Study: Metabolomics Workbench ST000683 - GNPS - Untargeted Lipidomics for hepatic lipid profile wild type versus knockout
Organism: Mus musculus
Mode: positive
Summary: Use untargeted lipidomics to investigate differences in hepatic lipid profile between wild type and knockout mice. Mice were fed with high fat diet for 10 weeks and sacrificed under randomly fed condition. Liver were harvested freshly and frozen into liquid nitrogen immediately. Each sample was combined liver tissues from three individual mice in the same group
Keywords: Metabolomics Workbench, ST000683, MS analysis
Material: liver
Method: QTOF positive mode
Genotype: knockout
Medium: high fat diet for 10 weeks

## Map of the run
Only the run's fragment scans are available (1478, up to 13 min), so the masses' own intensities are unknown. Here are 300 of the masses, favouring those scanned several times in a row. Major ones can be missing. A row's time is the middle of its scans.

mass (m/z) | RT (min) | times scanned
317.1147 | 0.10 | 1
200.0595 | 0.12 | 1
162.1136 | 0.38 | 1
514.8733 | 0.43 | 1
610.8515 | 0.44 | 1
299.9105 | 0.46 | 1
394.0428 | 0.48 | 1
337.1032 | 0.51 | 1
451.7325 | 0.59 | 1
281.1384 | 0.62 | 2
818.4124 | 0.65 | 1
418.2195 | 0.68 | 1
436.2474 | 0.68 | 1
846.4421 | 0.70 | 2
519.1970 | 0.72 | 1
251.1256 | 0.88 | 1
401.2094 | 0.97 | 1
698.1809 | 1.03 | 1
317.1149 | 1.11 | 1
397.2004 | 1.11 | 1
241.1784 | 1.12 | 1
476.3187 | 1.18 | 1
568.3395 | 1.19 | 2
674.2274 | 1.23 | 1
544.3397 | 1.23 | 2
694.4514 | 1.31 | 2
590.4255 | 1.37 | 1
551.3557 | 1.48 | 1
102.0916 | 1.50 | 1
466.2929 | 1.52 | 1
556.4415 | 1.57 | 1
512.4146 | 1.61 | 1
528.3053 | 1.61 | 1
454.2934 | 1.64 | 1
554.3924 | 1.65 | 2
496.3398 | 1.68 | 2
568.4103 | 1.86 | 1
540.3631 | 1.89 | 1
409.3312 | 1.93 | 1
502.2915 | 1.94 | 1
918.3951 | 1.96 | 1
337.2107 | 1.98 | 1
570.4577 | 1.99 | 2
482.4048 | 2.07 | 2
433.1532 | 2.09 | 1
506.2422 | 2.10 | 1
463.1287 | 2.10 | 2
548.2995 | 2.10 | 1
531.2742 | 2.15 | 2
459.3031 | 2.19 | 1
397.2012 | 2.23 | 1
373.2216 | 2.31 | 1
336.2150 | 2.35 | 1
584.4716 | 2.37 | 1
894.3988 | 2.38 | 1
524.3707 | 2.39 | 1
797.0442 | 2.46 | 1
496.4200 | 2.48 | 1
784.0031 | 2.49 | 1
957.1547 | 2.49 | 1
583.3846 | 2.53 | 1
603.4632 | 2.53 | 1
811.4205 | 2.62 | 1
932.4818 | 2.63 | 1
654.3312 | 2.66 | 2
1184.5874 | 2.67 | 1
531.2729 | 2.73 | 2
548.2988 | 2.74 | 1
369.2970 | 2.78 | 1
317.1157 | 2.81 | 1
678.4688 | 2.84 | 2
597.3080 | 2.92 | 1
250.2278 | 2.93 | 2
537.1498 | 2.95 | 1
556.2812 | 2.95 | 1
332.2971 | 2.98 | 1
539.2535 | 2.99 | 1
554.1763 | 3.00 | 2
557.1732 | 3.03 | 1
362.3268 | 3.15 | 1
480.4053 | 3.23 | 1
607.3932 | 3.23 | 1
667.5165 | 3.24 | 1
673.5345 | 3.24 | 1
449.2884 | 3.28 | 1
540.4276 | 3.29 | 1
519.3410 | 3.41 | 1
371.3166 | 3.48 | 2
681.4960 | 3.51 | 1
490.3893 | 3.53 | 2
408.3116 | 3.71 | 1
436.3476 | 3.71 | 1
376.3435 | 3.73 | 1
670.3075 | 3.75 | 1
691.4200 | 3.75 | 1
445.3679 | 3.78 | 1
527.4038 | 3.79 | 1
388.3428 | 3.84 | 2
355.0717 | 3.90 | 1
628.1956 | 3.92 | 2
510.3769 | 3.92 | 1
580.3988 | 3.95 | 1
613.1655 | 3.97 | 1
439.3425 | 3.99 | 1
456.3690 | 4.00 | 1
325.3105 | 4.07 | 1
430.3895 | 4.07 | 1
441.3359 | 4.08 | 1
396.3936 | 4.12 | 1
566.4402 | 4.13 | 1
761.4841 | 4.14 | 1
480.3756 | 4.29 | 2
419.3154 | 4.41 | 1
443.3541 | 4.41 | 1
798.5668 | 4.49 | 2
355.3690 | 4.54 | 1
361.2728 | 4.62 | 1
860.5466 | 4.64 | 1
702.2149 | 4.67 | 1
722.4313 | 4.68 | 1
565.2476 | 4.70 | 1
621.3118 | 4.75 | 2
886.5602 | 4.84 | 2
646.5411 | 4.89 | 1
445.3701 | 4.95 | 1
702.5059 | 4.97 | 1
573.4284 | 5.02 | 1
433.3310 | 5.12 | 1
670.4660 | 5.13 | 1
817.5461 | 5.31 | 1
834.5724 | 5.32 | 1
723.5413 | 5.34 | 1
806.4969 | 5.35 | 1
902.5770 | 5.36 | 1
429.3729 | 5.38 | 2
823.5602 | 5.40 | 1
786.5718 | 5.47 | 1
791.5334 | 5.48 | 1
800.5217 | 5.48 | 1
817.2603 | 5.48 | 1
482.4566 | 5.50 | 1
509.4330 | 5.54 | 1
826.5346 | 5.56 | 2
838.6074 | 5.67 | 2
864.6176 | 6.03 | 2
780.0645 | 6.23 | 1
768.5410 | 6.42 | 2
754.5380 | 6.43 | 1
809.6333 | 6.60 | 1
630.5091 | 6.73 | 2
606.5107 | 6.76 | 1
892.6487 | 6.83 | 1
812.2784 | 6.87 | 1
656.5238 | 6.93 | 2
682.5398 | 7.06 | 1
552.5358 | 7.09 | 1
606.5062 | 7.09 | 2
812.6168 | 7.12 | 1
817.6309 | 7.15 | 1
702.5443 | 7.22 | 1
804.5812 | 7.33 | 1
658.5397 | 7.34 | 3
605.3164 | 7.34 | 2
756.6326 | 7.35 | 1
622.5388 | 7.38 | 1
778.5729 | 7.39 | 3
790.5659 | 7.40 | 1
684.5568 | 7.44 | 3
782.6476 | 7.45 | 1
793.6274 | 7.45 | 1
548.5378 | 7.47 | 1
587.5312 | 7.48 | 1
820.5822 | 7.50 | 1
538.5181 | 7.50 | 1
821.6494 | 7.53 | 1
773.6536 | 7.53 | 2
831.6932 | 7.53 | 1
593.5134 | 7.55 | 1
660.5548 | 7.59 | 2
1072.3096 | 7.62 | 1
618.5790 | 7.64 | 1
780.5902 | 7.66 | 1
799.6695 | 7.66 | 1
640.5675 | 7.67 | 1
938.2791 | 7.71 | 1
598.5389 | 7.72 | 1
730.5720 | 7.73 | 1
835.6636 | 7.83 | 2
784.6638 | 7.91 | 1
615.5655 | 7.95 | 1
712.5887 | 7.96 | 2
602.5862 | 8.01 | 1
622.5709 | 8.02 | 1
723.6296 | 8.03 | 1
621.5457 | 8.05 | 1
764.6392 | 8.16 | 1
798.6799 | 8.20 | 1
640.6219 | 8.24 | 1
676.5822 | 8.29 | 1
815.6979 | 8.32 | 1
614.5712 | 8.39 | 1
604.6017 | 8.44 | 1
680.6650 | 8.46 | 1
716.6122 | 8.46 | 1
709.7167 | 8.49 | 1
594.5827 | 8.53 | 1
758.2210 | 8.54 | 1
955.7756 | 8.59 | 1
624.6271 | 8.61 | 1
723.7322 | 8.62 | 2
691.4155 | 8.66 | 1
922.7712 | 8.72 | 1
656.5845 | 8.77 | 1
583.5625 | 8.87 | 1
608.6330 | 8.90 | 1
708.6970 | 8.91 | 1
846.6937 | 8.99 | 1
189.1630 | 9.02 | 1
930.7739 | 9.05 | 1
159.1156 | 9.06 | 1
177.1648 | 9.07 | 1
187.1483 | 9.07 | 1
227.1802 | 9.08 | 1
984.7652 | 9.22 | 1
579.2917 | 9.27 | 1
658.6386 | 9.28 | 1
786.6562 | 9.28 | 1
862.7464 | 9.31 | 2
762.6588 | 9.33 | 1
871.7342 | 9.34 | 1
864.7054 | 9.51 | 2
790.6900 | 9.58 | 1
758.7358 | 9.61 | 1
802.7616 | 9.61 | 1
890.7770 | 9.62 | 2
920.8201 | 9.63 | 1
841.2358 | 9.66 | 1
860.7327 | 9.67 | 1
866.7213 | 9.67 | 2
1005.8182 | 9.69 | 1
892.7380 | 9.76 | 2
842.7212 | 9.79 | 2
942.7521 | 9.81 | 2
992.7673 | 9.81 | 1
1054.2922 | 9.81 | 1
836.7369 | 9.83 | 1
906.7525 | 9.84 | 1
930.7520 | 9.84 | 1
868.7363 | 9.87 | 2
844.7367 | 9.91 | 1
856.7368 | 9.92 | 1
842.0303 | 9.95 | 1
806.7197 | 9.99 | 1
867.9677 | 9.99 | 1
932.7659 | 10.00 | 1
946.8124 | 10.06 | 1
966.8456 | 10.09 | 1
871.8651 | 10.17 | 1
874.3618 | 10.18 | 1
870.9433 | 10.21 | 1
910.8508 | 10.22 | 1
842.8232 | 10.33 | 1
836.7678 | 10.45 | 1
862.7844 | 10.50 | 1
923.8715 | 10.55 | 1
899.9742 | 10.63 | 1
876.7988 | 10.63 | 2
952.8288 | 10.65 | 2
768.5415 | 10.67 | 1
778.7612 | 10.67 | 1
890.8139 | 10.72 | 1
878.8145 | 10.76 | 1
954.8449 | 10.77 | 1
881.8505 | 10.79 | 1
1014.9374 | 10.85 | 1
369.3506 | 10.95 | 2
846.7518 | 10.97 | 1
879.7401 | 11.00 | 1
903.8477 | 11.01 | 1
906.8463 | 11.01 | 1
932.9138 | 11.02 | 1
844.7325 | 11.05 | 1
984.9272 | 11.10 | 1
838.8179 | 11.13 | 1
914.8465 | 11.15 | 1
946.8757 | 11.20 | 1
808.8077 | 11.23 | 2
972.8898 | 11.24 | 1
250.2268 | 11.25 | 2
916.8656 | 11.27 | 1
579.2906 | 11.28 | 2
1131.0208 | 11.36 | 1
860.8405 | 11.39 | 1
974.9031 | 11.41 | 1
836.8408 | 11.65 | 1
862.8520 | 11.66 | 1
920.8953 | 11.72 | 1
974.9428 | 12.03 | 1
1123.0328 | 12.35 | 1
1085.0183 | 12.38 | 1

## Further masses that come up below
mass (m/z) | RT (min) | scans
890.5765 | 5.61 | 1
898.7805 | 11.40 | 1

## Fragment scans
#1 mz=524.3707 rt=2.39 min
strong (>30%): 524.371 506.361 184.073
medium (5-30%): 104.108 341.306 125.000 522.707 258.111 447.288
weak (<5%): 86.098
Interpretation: Fragments are those of a lysophosphatidylcholine. Mass fits LPC 18:0, C26H54NO7P, as [M+H]+. The spectrum gives chain length, not branching or attachment site.
Peak formulas, by exact mass:
- 524.371: C26H55NO7P+ (precursor)
- 506.361: C26H53NO6P+ (loss of H2O)
- 447.288: C23H44O6P+
- 341.306: C21H41O3+
- 184.073: C5H15NO4P+
- 125.000: C2H6O4P+
- 104.108: C5H14NO+

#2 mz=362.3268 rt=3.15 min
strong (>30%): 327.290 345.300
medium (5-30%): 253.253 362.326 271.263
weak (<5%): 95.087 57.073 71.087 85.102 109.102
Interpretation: Probably MG 17:0, C20H40O4, as [M+NH4]+. (p = 0.83).
Peak formulas, by exact mass:
- 362.326: C20H44NO4+ (precursor)
- 345.300: C20H41O4+ (loss of NH3)
- 327.290: C20H39O3+ (loss of H2O + NH3)
- 271.263: C17H35O2+ (loss of C3H9NO2)
- 253.253: C17H33O+

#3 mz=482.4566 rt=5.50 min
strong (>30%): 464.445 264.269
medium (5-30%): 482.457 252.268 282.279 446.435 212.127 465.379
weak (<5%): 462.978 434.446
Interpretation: Lipid: Cer 18:1;O2/12:0 (C30H59NO3, [M+H]+).
Peak formulas, by exact mass:
- 482.457: C30H60NO3+ (precursor)
- 464.445: C30H58NO2+ (loss of H2O)
- 446.435: C30H56NO+ (loss of 2 H2O)
- 282.279: C18H36NO+
- 264.269: C18H34N+
- 252.268: C17H34N+

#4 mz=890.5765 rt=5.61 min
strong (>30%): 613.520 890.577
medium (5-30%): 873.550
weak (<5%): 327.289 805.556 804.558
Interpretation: Fragments are those of a phosphatidylinositol. Mass fits PI 37:4, C46H81O13P, as [M+NH4]+. Sum composition; the individual chains are not resolved.
Peak formulas, by exact mass:
- 890.577: C46H85NO13P+ (precursor)
- 873.550: C46H82O13P+ (loss of NH3)
- 613.520: C40H69O4+
- 327.289: C20H39O3+

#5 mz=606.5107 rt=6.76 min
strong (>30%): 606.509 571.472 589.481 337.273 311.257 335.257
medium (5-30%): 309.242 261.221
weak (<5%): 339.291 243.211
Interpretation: diacylglycerol; DG 34:4; C37H64O5; [M+NH4]+. Only the total of carbons and double bonds is known.
Peak formulas, by exact mass:
- 606.509: C37H68NO5+ (precursor)
- 589.481: C37H65O5+ (loss of NH3)
- 571.472: C37H63O4+ (loss of H2O + NH3)
- 337.273: C21H37O3+
- 335.257: C21H35O3+
- 311.257: C19H35O3+
- 309.242: C19H33O3+
- 261.221: C18H29O+

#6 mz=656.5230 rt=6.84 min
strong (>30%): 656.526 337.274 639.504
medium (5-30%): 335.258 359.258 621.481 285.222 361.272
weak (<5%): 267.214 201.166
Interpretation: DG 38:7, C41H66O5, [M+NH4]+; diacylglycerol by its class-specific fragments. Only the total of carbons and double bonds is known.
Peak formulas, by exact mass:
- 656.526: C41H70NO5+ (precursor)
- 361.272: C23H37O3+
- 359.258: C23H35O3+
- 337.274: C21H37O3+
- 335.258: C21H35O3+
- 285.222: C20H29O+

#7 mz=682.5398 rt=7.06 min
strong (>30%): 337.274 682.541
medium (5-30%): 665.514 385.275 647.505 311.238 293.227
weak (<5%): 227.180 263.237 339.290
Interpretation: Fragments are those of a diacylglycerol. Mass fits DG 18:2_22:6, C43H68O5, as [M+NH4]+.
Peak formulas, by exact mass:
- 682.541: C43H72NO5+ (precursor)
- 665.514: C43H69O5+ (loss of NH3)
- 647.505: C43H67O4+ (loss of H2O + NH3)
- 385.275: C25H37O3+
- 337.274: C21H37O3+
- 311.238: C22H31O+
- 293.227: C22H29+

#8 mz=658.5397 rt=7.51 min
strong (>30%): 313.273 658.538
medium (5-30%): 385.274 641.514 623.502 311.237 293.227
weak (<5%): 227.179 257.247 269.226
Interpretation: The fragments point to diacylglycerol: DG 16:0_22:6, C41H68O5, [M+NH4]+. Double-bond positions are not determined.
Peak formulas, by exact mass:
- 658.538: C41H72NO5+ (precursor)
- 641.514: C41H69O5+ (loss of NH3)
- 623.502: C41H67O4+ (loss of H2O + NH3)
- 385.274: C25H37O3+
- 313.273: C19H37O3+
- 311.237: C22H31O+
- 293.227: C22H29+

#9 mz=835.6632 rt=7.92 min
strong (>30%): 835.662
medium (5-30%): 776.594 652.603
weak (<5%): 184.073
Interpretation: Lipid SM 42:2;O2 (C47H93N2O6P, [M+Na]+); chains and positions are not fixed. (p = 0.95).
Peak formulas, by exact mass:
- 835.662: C47H93N2NaO6P+ (precursor)
- 776.594: C44H84NNaO6P+ (loss of C3H9N)

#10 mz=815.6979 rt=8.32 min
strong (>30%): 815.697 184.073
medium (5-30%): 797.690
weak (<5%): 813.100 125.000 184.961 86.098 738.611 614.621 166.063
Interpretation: SM 42:1;O2, C47H95N2O6P, [M+H]+; sphingomyelin by its class-specific fragments. Sum composition; the individual chains are not resolved.
Peak formulas, by exact mass:
- 815.697: C47H96N2O6P+ (precursor)
- 797.690: C47H94N2O5P+ (loss of H2O)
- 184.073: C5H15NO4P+
- 125.000: C2H6O4P+

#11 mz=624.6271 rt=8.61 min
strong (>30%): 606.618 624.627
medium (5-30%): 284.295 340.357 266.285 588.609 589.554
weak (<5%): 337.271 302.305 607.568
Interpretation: C40H81NO3, seen as [M+H]+: Cer 40:0;O2. Compound class: ceramide.
Peak formulas, by exact mass:
- 624.627: C40H82NO3+ (precursor)
- 606.618: C40H80NO2+ (loss of H2O)
- 588.609: C40H78NO+ (loss of 2 H2O)
- 340.357: C22H46NO+
- 302.305: C18H40NO2+
- 284.295: C18H38NO+
- 266.285: C18H36N+

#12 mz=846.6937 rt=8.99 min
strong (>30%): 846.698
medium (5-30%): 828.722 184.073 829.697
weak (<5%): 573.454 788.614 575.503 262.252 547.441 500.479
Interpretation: phosphatidylcholine; PC 40:0; C48H96NO8P; [M+H]+. Sum composition; the individual chains are not resolved.
Peak formulas, by exact mass:
- 846.698: C48H97NO8P+ (precursor)
- 788.614: C44H87NO8P+ (loss of C4H10)
- 262.252: C18H32N+
- 184.073: C5H15NO4P+

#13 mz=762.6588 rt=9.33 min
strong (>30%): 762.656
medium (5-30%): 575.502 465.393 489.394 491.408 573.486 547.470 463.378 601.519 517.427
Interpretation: triacylglycerol; TG 44:3; C47H84O6; [M+NH4]+. Sum composition; the individual chains are not resolved.
Peak formulas, by exact mass:
- 762.656: C47H88NO6+ (precursor)
- 601.519: C39H69O4+
- 575.502: C37H67O4+
- 573.486: C37H65O4+
- 547.470: C35H63O4+
- 517.427: C33H57O4+
- 491.408: C31H55O4+
- 489.394: C31H53O4+
- 465.393: C29H53O4+
- 463.378: C29H51O4+

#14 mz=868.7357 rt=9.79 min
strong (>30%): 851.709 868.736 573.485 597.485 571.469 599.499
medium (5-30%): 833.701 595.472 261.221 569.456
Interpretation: triacylglycerol; TG 52:6; C55H94O6; [M+NH4]+. Only the total of carbons and double bonds is known.
Peak formulas, by exact mass:
- 868.736: C55H98NO6+ (precursor)
- 851.709: C55H95O6+ (loss of NH3)
- 833.701: C55H93O5+ (loss of H2O + NH3)
- 599.499: C39H67O4+
- 597.485: C39H65O4+
- 595.472: C39H63O4+
- 573.485: C37H65O4+
- 571.469: C37H63O4+
- 569.456: C37H61O4+
- 261.221: C18H29O+

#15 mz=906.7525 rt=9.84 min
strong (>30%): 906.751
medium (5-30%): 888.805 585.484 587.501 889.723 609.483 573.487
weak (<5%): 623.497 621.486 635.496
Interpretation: triacylglycerol; TG 55:8; C58H96O6; [M+NH4]+.
Peak formulas, by exact mass:
- 906.751: C58H100NO6+ (precursor)
- 889.723: C58H97O6+ (loss of NH3)
- 621.486: C41H65O4+
- 609.483: C40H65O4+
- 587.501: C38H67O4+
- 585.484: C38H65O4+
- 573.487: C37H65O4+

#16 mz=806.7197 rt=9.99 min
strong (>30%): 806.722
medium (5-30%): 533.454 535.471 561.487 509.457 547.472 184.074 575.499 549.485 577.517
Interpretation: Lipid: TG 47:2 (C50H92O6, [M+NH4]+).
Peak formulas, by exact mass:
- 806.722: C50H96NO6+ (precursor)
- 577.517: C37H69O4+
- 575.499: C37H67O4+
- 561.487: C36H65O4+
- 549.485: C35H65O4+
- 547.472: C35H63O4+
- 535.471: C34H63O4+
- 533.454: C34H61O4+
- 509.457: C32H61O4+

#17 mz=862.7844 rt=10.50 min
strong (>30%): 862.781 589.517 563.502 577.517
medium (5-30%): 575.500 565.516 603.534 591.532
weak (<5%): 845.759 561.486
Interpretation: [M+NH4]+ of TG 51:2, C54H100O6 (rule-based lipid annotation).
Peak formulas, by exact mass:
- 862.781: C54H104NO6+ (precursor)
- 845.759: C54H101O6+ (loss of NH3)
- 603.534: C39H71O4+
- 591.532: C38H71O4+
- 589.517: C38H69O4+
- 577.517: C37H69O4+
- 575.500: C37H67O4+
- 565.516: C36H69O4+
- 563.502: C36H67O4+

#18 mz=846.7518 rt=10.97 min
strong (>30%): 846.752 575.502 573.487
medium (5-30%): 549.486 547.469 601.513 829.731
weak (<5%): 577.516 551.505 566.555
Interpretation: Level 3: TG 50:3 | C53H96O6 | [M+NH4]+. Only the total of carbons and double bonds is known.
Peak formulas, by exact mass:
- 846.752: C53H100NO6+ (precursor)
- 829.731: C53H97O6+ (loss of NH3)
- 577.516: C37H69O4+
- 575.502: C37H67O4+
- 573.487: C37H65O4+
- 551.505: C35H67O4+
- 549.486: C35H65O4+
- 547.469: C35H63O4+

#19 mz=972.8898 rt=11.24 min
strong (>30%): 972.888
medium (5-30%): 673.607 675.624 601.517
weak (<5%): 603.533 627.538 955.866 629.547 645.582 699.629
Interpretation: Level 3: TG 59:3 | C62H114O6 | [M+NH4]+. Sum composition; the individual chains are not resolved.
Peak formulas, by exact mass:
- 972.888: C62H118NO6+ (precursor)
- 955.866: C62H115O6+ (loss of NH3)
- 699.629: C46H83O4+
- 675.624: C44H83O4+
- 673.607: C44H81O4+
- 645.582: C42H77O4+
- 629.547: C41H73O4+
- 603.533: C39H71O4+
- 601.517: C39H69O4+

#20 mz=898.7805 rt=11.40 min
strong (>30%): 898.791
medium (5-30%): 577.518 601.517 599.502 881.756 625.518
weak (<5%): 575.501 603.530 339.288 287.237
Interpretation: Level 3: TG 54:5 | C57H100O6 | [M+NH4]+. Only the total of carbons and double bonds is known.
Peak formulas, by exact mass:
- 898.791: C57H104NO6+ (precursor)
- 881.756: C57H101O6+ (loss of NH3)
- 625.518: C41H69O4+
- 603.530: C39H71O4+
- 601.517: C39H69O4+
- 599.502: C39H67O4+
- 577.518: C37H69O4+
- 575.501: C37H67O4+
- 339.288: C21H39O3+
- 287.237: C20H31O+

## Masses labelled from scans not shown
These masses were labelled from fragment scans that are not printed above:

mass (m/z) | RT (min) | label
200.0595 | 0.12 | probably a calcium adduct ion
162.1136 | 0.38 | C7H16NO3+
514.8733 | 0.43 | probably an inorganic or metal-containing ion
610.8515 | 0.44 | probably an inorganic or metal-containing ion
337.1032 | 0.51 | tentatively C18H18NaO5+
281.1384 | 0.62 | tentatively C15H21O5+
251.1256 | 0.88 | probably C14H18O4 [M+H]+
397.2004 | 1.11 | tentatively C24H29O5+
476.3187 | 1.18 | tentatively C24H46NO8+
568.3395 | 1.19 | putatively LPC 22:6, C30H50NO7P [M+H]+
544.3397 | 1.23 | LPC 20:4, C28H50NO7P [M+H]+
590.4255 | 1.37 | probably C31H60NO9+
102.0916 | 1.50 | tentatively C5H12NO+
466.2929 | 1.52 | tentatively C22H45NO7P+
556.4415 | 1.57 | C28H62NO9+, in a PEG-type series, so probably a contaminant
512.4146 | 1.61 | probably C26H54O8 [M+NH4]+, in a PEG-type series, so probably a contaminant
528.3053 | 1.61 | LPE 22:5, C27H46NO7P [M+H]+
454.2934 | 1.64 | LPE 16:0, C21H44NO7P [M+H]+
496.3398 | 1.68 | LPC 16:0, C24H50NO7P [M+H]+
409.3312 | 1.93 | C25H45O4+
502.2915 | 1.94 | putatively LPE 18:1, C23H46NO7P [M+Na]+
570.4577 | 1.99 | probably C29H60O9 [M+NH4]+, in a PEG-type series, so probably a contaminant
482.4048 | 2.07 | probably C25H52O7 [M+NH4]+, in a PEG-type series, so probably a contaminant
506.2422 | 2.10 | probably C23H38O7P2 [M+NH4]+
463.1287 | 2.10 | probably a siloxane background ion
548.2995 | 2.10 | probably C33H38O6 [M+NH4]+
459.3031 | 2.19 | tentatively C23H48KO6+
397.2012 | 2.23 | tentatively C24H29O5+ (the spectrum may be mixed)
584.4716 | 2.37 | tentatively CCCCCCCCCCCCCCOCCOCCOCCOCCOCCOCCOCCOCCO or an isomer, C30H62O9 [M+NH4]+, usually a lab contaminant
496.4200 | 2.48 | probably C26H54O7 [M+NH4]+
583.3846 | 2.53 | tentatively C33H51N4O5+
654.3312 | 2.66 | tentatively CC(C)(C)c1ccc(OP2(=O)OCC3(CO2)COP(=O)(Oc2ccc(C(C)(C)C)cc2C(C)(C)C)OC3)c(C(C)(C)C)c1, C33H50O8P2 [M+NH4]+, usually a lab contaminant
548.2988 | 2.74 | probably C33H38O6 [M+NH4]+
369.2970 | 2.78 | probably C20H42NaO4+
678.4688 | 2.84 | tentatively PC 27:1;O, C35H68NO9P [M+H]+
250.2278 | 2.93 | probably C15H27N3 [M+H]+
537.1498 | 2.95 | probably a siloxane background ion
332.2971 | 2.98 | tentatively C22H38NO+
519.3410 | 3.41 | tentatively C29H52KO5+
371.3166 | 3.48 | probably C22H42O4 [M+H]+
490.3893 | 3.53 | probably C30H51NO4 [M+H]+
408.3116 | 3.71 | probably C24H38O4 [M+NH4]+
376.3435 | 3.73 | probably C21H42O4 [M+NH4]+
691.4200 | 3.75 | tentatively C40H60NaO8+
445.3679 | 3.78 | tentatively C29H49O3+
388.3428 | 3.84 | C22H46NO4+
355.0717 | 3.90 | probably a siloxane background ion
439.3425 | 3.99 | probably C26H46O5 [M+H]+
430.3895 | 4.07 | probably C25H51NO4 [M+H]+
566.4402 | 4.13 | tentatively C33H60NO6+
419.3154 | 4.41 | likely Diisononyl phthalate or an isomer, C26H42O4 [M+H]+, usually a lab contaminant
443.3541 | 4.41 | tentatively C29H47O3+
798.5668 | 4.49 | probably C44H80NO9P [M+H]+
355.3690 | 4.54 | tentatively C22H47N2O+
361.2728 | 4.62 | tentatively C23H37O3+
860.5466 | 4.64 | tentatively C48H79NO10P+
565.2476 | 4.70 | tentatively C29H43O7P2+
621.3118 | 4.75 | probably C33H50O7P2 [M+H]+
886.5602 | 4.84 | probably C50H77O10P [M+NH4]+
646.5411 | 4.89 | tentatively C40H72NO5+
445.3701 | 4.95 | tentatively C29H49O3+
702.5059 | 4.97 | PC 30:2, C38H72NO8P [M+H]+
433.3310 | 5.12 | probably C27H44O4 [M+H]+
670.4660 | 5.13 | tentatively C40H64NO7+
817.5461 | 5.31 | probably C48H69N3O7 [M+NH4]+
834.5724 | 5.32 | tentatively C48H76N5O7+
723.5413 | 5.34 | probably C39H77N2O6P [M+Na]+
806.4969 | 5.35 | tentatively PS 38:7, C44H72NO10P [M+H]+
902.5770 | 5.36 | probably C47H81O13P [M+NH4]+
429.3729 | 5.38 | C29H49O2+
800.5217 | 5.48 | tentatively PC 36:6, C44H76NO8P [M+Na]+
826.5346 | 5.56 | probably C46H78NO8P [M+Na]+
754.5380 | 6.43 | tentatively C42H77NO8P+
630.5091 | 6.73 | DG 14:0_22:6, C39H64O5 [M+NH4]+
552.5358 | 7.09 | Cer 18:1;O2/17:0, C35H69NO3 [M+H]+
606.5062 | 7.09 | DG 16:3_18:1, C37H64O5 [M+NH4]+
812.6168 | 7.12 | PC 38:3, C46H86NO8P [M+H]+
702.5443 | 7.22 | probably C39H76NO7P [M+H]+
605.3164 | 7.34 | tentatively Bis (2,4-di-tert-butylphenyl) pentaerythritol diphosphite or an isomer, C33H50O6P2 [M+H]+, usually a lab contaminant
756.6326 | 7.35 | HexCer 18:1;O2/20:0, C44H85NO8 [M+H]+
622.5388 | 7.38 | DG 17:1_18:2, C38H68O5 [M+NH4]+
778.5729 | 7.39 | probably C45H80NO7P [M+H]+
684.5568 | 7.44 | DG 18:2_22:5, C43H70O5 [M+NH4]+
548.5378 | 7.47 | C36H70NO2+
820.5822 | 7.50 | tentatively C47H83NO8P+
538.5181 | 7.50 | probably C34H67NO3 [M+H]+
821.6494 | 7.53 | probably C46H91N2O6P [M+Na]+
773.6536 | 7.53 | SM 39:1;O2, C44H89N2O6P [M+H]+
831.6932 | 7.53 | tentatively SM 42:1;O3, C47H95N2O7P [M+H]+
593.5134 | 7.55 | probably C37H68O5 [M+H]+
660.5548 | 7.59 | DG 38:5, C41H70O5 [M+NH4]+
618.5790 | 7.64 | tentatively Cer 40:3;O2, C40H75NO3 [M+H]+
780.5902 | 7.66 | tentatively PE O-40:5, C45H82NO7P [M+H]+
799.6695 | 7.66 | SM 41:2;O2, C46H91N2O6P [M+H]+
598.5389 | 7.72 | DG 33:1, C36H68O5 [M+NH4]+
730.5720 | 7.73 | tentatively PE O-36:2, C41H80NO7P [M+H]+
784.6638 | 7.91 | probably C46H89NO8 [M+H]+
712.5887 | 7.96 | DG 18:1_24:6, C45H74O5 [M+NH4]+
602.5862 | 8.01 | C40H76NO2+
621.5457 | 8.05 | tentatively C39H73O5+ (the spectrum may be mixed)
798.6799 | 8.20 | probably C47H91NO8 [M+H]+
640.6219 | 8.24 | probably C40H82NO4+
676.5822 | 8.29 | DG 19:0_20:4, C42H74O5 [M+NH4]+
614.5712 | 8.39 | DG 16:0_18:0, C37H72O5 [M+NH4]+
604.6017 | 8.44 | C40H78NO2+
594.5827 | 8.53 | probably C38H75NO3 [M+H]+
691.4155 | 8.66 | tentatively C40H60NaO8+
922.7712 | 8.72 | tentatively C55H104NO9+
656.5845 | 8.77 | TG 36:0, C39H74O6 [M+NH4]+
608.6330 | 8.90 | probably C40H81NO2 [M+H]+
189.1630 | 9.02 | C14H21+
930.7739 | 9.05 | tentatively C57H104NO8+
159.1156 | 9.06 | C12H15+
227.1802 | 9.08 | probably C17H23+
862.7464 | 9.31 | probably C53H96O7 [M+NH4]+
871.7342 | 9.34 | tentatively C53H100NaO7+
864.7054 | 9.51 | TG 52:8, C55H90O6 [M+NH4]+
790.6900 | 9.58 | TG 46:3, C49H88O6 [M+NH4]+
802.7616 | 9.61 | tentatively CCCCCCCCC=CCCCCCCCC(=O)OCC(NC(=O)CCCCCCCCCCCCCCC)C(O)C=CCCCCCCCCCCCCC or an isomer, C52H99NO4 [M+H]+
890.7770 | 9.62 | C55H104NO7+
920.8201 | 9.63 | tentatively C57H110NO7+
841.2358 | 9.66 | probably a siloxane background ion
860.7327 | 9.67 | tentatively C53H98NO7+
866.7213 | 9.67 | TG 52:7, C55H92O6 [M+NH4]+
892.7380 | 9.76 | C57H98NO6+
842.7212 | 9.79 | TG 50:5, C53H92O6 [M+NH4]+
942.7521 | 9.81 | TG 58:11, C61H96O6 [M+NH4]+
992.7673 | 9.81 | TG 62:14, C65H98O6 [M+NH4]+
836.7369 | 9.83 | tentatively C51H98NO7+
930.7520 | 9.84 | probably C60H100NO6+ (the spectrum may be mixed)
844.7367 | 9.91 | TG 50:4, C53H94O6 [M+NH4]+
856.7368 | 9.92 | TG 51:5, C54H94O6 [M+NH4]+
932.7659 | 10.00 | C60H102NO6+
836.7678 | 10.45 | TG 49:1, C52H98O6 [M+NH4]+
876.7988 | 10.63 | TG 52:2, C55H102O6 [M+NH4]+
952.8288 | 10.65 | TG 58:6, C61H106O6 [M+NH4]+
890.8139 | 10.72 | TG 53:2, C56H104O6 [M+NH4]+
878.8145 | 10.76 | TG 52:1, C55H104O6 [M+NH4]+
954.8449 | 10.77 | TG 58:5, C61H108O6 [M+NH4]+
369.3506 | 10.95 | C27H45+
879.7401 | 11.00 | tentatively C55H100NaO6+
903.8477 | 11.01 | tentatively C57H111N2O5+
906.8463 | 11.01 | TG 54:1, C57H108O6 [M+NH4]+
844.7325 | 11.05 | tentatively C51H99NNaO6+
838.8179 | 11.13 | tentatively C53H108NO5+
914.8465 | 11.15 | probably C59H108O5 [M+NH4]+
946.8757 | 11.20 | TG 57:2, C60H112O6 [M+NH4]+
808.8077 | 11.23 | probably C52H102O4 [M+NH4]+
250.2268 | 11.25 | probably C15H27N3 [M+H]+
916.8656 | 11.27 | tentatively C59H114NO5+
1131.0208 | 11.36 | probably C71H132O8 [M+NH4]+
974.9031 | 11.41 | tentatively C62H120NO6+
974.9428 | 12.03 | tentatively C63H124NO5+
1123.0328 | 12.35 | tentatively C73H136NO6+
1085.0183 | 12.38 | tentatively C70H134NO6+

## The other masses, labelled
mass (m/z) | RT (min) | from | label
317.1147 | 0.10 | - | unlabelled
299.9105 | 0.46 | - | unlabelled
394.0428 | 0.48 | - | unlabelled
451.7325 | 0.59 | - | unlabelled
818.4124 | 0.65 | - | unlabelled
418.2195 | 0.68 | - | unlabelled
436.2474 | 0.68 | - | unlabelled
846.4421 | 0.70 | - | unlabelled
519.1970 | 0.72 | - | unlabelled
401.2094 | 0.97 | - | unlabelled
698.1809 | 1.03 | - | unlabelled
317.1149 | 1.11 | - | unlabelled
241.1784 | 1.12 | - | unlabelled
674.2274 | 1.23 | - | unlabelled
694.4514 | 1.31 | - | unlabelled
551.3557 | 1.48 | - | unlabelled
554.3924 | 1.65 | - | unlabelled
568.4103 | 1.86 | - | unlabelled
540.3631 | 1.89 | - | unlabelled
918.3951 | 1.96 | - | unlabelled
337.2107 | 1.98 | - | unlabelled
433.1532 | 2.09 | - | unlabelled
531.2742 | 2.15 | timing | probably [M+H]+ of the molecule that gives 548.2995 (C33H38O6)
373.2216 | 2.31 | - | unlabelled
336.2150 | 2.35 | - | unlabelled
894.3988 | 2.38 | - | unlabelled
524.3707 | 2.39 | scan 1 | LPC 18:0, C26H54NO7P [M+H]+
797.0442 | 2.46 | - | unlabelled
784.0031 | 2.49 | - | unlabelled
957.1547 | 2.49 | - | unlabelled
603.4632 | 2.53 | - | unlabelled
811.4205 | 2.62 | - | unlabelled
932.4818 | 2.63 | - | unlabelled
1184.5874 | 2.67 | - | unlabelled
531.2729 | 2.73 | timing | probably [M+H]+ of the molecule that gives 548.2988 (C33H38O6)
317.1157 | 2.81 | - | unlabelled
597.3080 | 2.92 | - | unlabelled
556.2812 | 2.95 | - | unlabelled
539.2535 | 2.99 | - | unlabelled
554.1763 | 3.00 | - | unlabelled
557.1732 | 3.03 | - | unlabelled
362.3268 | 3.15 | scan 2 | likely MG 17:0, C20H40O4 [M+NH4]+
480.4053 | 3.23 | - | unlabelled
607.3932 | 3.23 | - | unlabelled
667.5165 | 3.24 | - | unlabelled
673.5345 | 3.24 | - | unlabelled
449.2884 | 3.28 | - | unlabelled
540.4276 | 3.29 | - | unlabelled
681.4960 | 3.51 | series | likely a PEG-type polymer or detergent, one of a series 44.026 Da apart in neutral mass
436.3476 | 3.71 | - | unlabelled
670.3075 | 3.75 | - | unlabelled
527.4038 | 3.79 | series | likely a PEG-type polymer or detergent, one of a series 44.026 Da apart in neutral mass
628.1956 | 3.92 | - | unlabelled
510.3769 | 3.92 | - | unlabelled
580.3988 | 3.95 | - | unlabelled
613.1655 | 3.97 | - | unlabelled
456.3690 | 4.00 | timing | probably [M+NH4]+ of the molecule that gives 439.3425 (C26H46O5)
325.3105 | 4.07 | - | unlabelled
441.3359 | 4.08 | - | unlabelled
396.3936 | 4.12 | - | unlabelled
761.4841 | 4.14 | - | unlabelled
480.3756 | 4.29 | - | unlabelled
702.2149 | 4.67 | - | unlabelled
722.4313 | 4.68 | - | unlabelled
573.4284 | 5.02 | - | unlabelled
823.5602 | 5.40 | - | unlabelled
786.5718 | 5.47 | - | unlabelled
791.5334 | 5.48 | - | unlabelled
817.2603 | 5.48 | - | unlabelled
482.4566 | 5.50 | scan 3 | Cer 18:1;O2/12:0, C30H59NO3 [M+H]+
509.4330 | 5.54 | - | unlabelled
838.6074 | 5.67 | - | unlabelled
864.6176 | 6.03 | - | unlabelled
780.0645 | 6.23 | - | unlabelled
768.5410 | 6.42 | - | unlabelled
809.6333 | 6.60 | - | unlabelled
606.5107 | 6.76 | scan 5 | DG 34:4, C37H64O5 [M+NH4]+
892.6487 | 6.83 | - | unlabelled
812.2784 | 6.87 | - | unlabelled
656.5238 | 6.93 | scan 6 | DG 38:7, C41H66O5 [M+NH4]+
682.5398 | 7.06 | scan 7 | DG 18:2_22:6, C43H68O5 [M+NH4]+
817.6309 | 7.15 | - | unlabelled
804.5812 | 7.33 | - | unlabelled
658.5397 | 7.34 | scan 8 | DG 16:0_22:6, C41H68O5 [M+NH4]+
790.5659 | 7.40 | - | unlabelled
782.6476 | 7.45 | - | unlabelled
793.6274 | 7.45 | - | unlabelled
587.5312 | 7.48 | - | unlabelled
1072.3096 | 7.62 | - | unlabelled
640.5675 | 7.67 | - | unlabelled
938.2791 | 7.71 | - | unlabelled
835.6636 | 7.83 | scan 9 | SM 42:2;O2, C47H93N2O6P [M+Na]+
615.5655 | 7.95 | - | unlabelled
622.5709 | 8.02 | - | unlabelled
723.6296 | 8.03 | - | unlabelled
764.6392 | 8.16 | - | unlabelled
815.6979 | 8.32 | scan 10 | SM 42:1;O2, C47H95N2O6P [M+H]+
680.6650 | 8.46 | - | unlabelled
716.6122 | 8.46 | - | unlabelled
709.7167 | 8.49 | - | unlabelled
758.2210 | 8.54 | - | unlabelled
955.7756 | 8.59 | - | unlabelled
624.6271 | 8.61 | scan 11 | putatively Cer 40:0;O2, C40H81NO3 [M+H]+
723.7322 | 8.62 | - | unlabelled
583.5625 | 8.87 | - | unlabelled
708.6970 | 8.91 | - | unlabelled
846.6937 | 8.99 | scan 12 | PC 40:0, C48H96NO8P [M+H]+
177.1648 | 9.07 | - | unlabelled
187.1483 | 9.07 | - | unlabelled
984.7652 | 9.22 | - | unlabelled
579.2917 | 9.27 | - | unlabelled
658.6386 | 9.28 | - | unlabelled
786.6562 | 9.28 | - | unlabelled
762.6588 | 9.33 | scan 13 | TG 44:3, C47H84O6 [M+NH4]+
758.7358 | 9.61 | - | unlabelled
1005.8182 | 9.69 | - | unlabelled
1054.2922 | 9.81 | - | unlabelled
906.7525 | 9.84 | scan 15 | TG 55:8, C58H96O6 [M+NH4]+
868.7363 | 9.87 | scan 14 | TG 52:6, C55H94O6 [M+NH4]+
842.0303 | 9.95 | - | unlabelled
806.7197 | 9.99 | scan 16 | TG 47:2, C50H92O6 [M+NH4]+
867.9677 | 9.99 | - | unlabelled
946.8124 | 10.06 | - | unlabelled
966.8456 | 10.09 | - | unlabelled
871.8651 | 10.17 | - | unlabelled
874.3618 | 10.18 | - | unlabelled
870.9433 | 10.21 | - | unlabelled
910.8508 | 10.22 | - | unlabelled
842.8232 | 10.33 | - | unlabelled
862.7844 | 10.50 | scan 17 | TG 51:2, C54H100O6 [M+NH4]+
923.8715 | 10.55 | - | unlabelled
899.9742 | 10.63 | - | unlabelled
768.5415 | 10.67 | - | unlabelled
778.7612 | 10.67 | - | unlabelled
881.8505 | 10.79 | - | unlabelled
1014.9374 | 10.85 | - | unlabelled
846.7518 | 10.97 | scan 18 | TG 50:3, C53H96O6 [M+NH4]+
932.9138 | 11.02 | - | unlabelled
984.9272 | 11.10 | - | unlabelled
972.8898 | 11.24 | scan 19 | TG 59:3, C62H114O6 [M+NH4]+
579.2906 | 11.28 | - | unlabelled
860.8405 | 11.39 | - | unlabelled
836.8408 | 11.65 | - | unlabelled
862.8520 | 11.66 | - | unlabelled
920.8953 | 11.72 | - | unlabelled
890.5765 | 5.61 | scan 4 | PI 37:4, C46H81O13P [M+NH4]+
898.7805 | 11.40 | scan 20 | TG 54:5, C57H100O6 [M+NH4]+

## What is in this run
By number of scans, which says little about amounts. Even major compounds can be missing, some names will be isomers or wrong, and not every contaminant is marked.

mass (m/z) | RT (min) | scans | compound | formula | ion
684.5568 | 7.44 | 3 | DG 18:2_22:5 | C43H70O5 | [M+NH4]+
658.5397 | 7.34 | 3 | DG 16:0_22:6 | C41H68O5 | [M+NH4]+
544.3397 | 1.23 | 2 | LPC 20:4 | C28H50NO7P | [M+H]+
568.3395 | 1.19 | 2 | putatively LPC 22:6 | C30H50NO7P | [M+H]+
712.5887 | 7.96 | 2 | DG 18:1_24:6 | C45H74O5 | [M+NH4]+
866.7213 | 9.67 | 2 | TG 52:7 | C55H92O6 | [M+NH4]+
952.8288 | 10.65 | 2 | TG 58:6 | C61H106O6 | [M+NH4]+
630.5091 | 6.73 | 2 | DG 14:0_22:6 | C39H64O5 | [M+NH4]+
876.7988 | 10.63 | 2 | TG 52:2 | C55H102O6 | [M+NH4]+
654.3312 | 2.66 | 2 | tentatively CC(C)(C)c1ccc(OP2(=O)OCC3(CO2)COP(=O)(Oc2ccc(C(C)(C)C)cc2C(C)(C)C)OC3)c(C(C)(C)C)c1, usually a lab contaminant | C33H50O8P2 | [M+NH4]+
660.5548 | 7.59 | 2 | DG 38:5 | C41H70O5 | [M+NH4]+
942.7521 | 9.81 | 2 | TG 58:11 | C61H96O6 | [M+NH4]+
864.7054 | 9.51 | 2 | TG 52:8 | C55H90O6 | [M+NH4]+
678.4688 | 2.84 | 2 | tentatively PC 27:1;O | C35H68NO9P | [M+H]+
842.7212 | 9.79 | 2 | TG 50:5 | C53H92O6 | [M+NH4]+
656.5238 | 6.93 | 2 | DG 38:7 | C41H66O5 | [M+NH4]+
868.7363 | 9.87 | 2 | TG 52:6 | C55H94O6 | [M+NH4]+
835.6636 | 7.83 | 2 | SM 42:2;O2 | C47H93N2O6P | [M+Na]+
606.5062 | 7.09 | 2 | DG 16:3_18:1 | C37H64O5 | [M+NH4]+
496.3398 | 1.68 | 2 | LPC 16:0 | C24H50NO7P | [M+H]+
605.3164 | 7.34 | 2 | tentatively Bis (2,4-di-tert-butylphenyl) pentaerythritol diphosphite or an isomer, usually a lab contaminant | C33H50O6P2 | [M+H]+
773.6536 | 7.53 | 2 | SM 39:1;O2 | C44H89N2O6P | [M+H]+
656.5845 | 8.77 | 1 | TG 36:0 | C39H74O6 | [M+NH4]+
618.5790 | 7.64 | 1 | tentatively Cer 40:3;O2 | C40H75NO3 | [M+H]+
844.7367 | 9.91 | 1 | TG 50:4 | C53H94O6 | [M+NH4]+
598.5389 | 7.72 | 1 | DG 33:1 | C36H68O5 | [M+NH4]+
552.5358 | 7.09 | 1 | Cer 18:1;O2/17:0 | C35H69NO3 | [M+H]+
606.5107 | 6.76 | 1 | DG 34:4 | C37H64O5 | [M+NH4]+
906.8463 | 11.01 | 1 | TG 54:1 | C57H108O6 | [M+NH4]+
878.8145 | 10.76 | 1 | TG 52:1 | C55H104O6 | [M+NH4]+
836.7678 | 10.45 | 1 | TG 49:1 | C52H98O6 | [M+NH4]+
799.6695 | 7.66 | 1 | SM 41:2;O2 | C46H91N2O6P | [M+H]+
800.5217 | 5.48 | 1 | tentatively PC 36:6 | C44H76NO8P | [M+Na]+
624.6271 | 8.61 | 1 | putatively Cer 40:0;O2 | C40H81NO3 | [M+H]+
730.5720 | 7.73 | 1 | tentatively PE O-36:2 | C41H80NO7P | [M+H]+
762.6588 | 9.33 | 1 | TG 44:3 | C47H84O6 | [M+NH4]+
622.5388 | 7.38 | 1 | DG 17:1_18:2 | C38H68O5 | [M+NH4]+
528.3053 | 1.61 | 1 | LPE 22:5 | C27H46NO7P | [M+H]+
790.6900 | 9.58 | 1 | TG 46:3 | C49H88O6 | [M+NH4]+
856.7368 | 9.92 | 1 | TG 51:5 | C54H94O6 | [M+NH4]+
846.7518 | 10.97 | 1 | TG 50:3 | C53H96O6 | [M+NH4]+
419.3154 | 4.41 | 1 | likely Diisononyl phthalate or an isomer, usually a lab contaminant | C26H42O4 | [M+H]+
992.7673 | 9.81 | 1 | TG 62:14 | C65H98O6 | [M+NH4]+
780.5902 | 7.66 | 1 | tentatively PE O-40:5 | C45H82NO7P | [M+H]+
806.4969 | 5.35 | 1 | tentatively PS 38:7 | C44H72NO10P | [M+H]+
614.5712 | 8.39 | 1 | DG 16:0_18:0 | C37H72O5 | [M+NH4]+
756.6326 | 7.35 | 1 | HexCer 18:1;O2/20:0 | C44H85NO8 | [M+H]+
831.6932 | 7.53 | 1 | tentatively SM 42:1;O3 | C47H95N2O7P | [M+H]+
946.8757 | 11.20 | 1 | TG 57:2 | C60H112O6 | [M+NH4]+
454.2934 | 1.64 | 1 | LPE 16:0 | C21H44NO7P | [M+H]+
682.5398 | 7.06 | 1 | DG 18:2_22:6 | C43H68O5 | [M+NH4]+
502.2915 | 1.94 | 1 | putatively LPE 18:1 | C23H46NO7P | [M+Na]+
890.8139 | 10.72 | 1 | TG 53:2 | C56H104O6 | [M+NH4]+
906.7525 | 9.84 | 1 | TG 55:8 | C58H96O6 | [M+NH4]+
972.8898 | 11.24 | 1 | TG 59:3 | C62H114O6 | [M+NH4]+
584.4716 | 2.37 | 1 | tentatively CCCCCCCCCCCCCCOCCOCCOCCOCCOCCOCCOCCOCCO or an isomer, usually a lab contaminant | C30H62O9 | [M+NH4]+
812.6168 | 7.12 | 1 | PC 38:3 | C46H86NO8P | [M+H]+
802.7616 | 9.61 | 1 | tentatively CCCCCCCCC=CCCCCCCCC(=O)OCC(NC(=O)CCCCCCCCCCCCCCC)C(O)C=CCCCCCCCCCCCCC or an isomer | C52H99NO4 | [M+H]+
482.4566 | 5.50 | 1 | Cer 18:1;O2/12:0 | C30H59NO3 | [M+H]+
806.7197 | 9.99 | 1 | TG 47:2 | C50H92O6 | [M+NH4]+
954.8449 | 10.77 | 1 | TG 58:5 | C61H108O6 | [M+NH4]+
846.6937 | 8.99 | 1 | PC 40:0 | C48H96NO8P | [M+H]+
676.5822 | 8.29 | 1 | DG 19:0_20:4 | C42H74O5 | [M+NH4]+
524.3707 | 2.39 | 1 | LPC 18:0 | C26H54NO7P | [M+H]+
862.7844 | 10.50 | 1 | TG 51:2 | C54H100O6 | [M+NH4]+
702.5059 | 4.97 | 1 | PC 30:2 | C38H72NO8P | [M+H]+
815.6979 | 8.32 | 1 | SM 42:1;O2 | C47H95N2O6P | [M+H]+
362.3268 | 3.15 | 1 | likely MG 17:0 | C20H40O4 | [M+NH4]+
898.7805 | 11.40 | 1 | TG 54:5 | C57H100O6 | [M+NH4]+
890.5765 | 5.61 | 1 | PI 37:4 | C46H81O13P | [M+NH4]+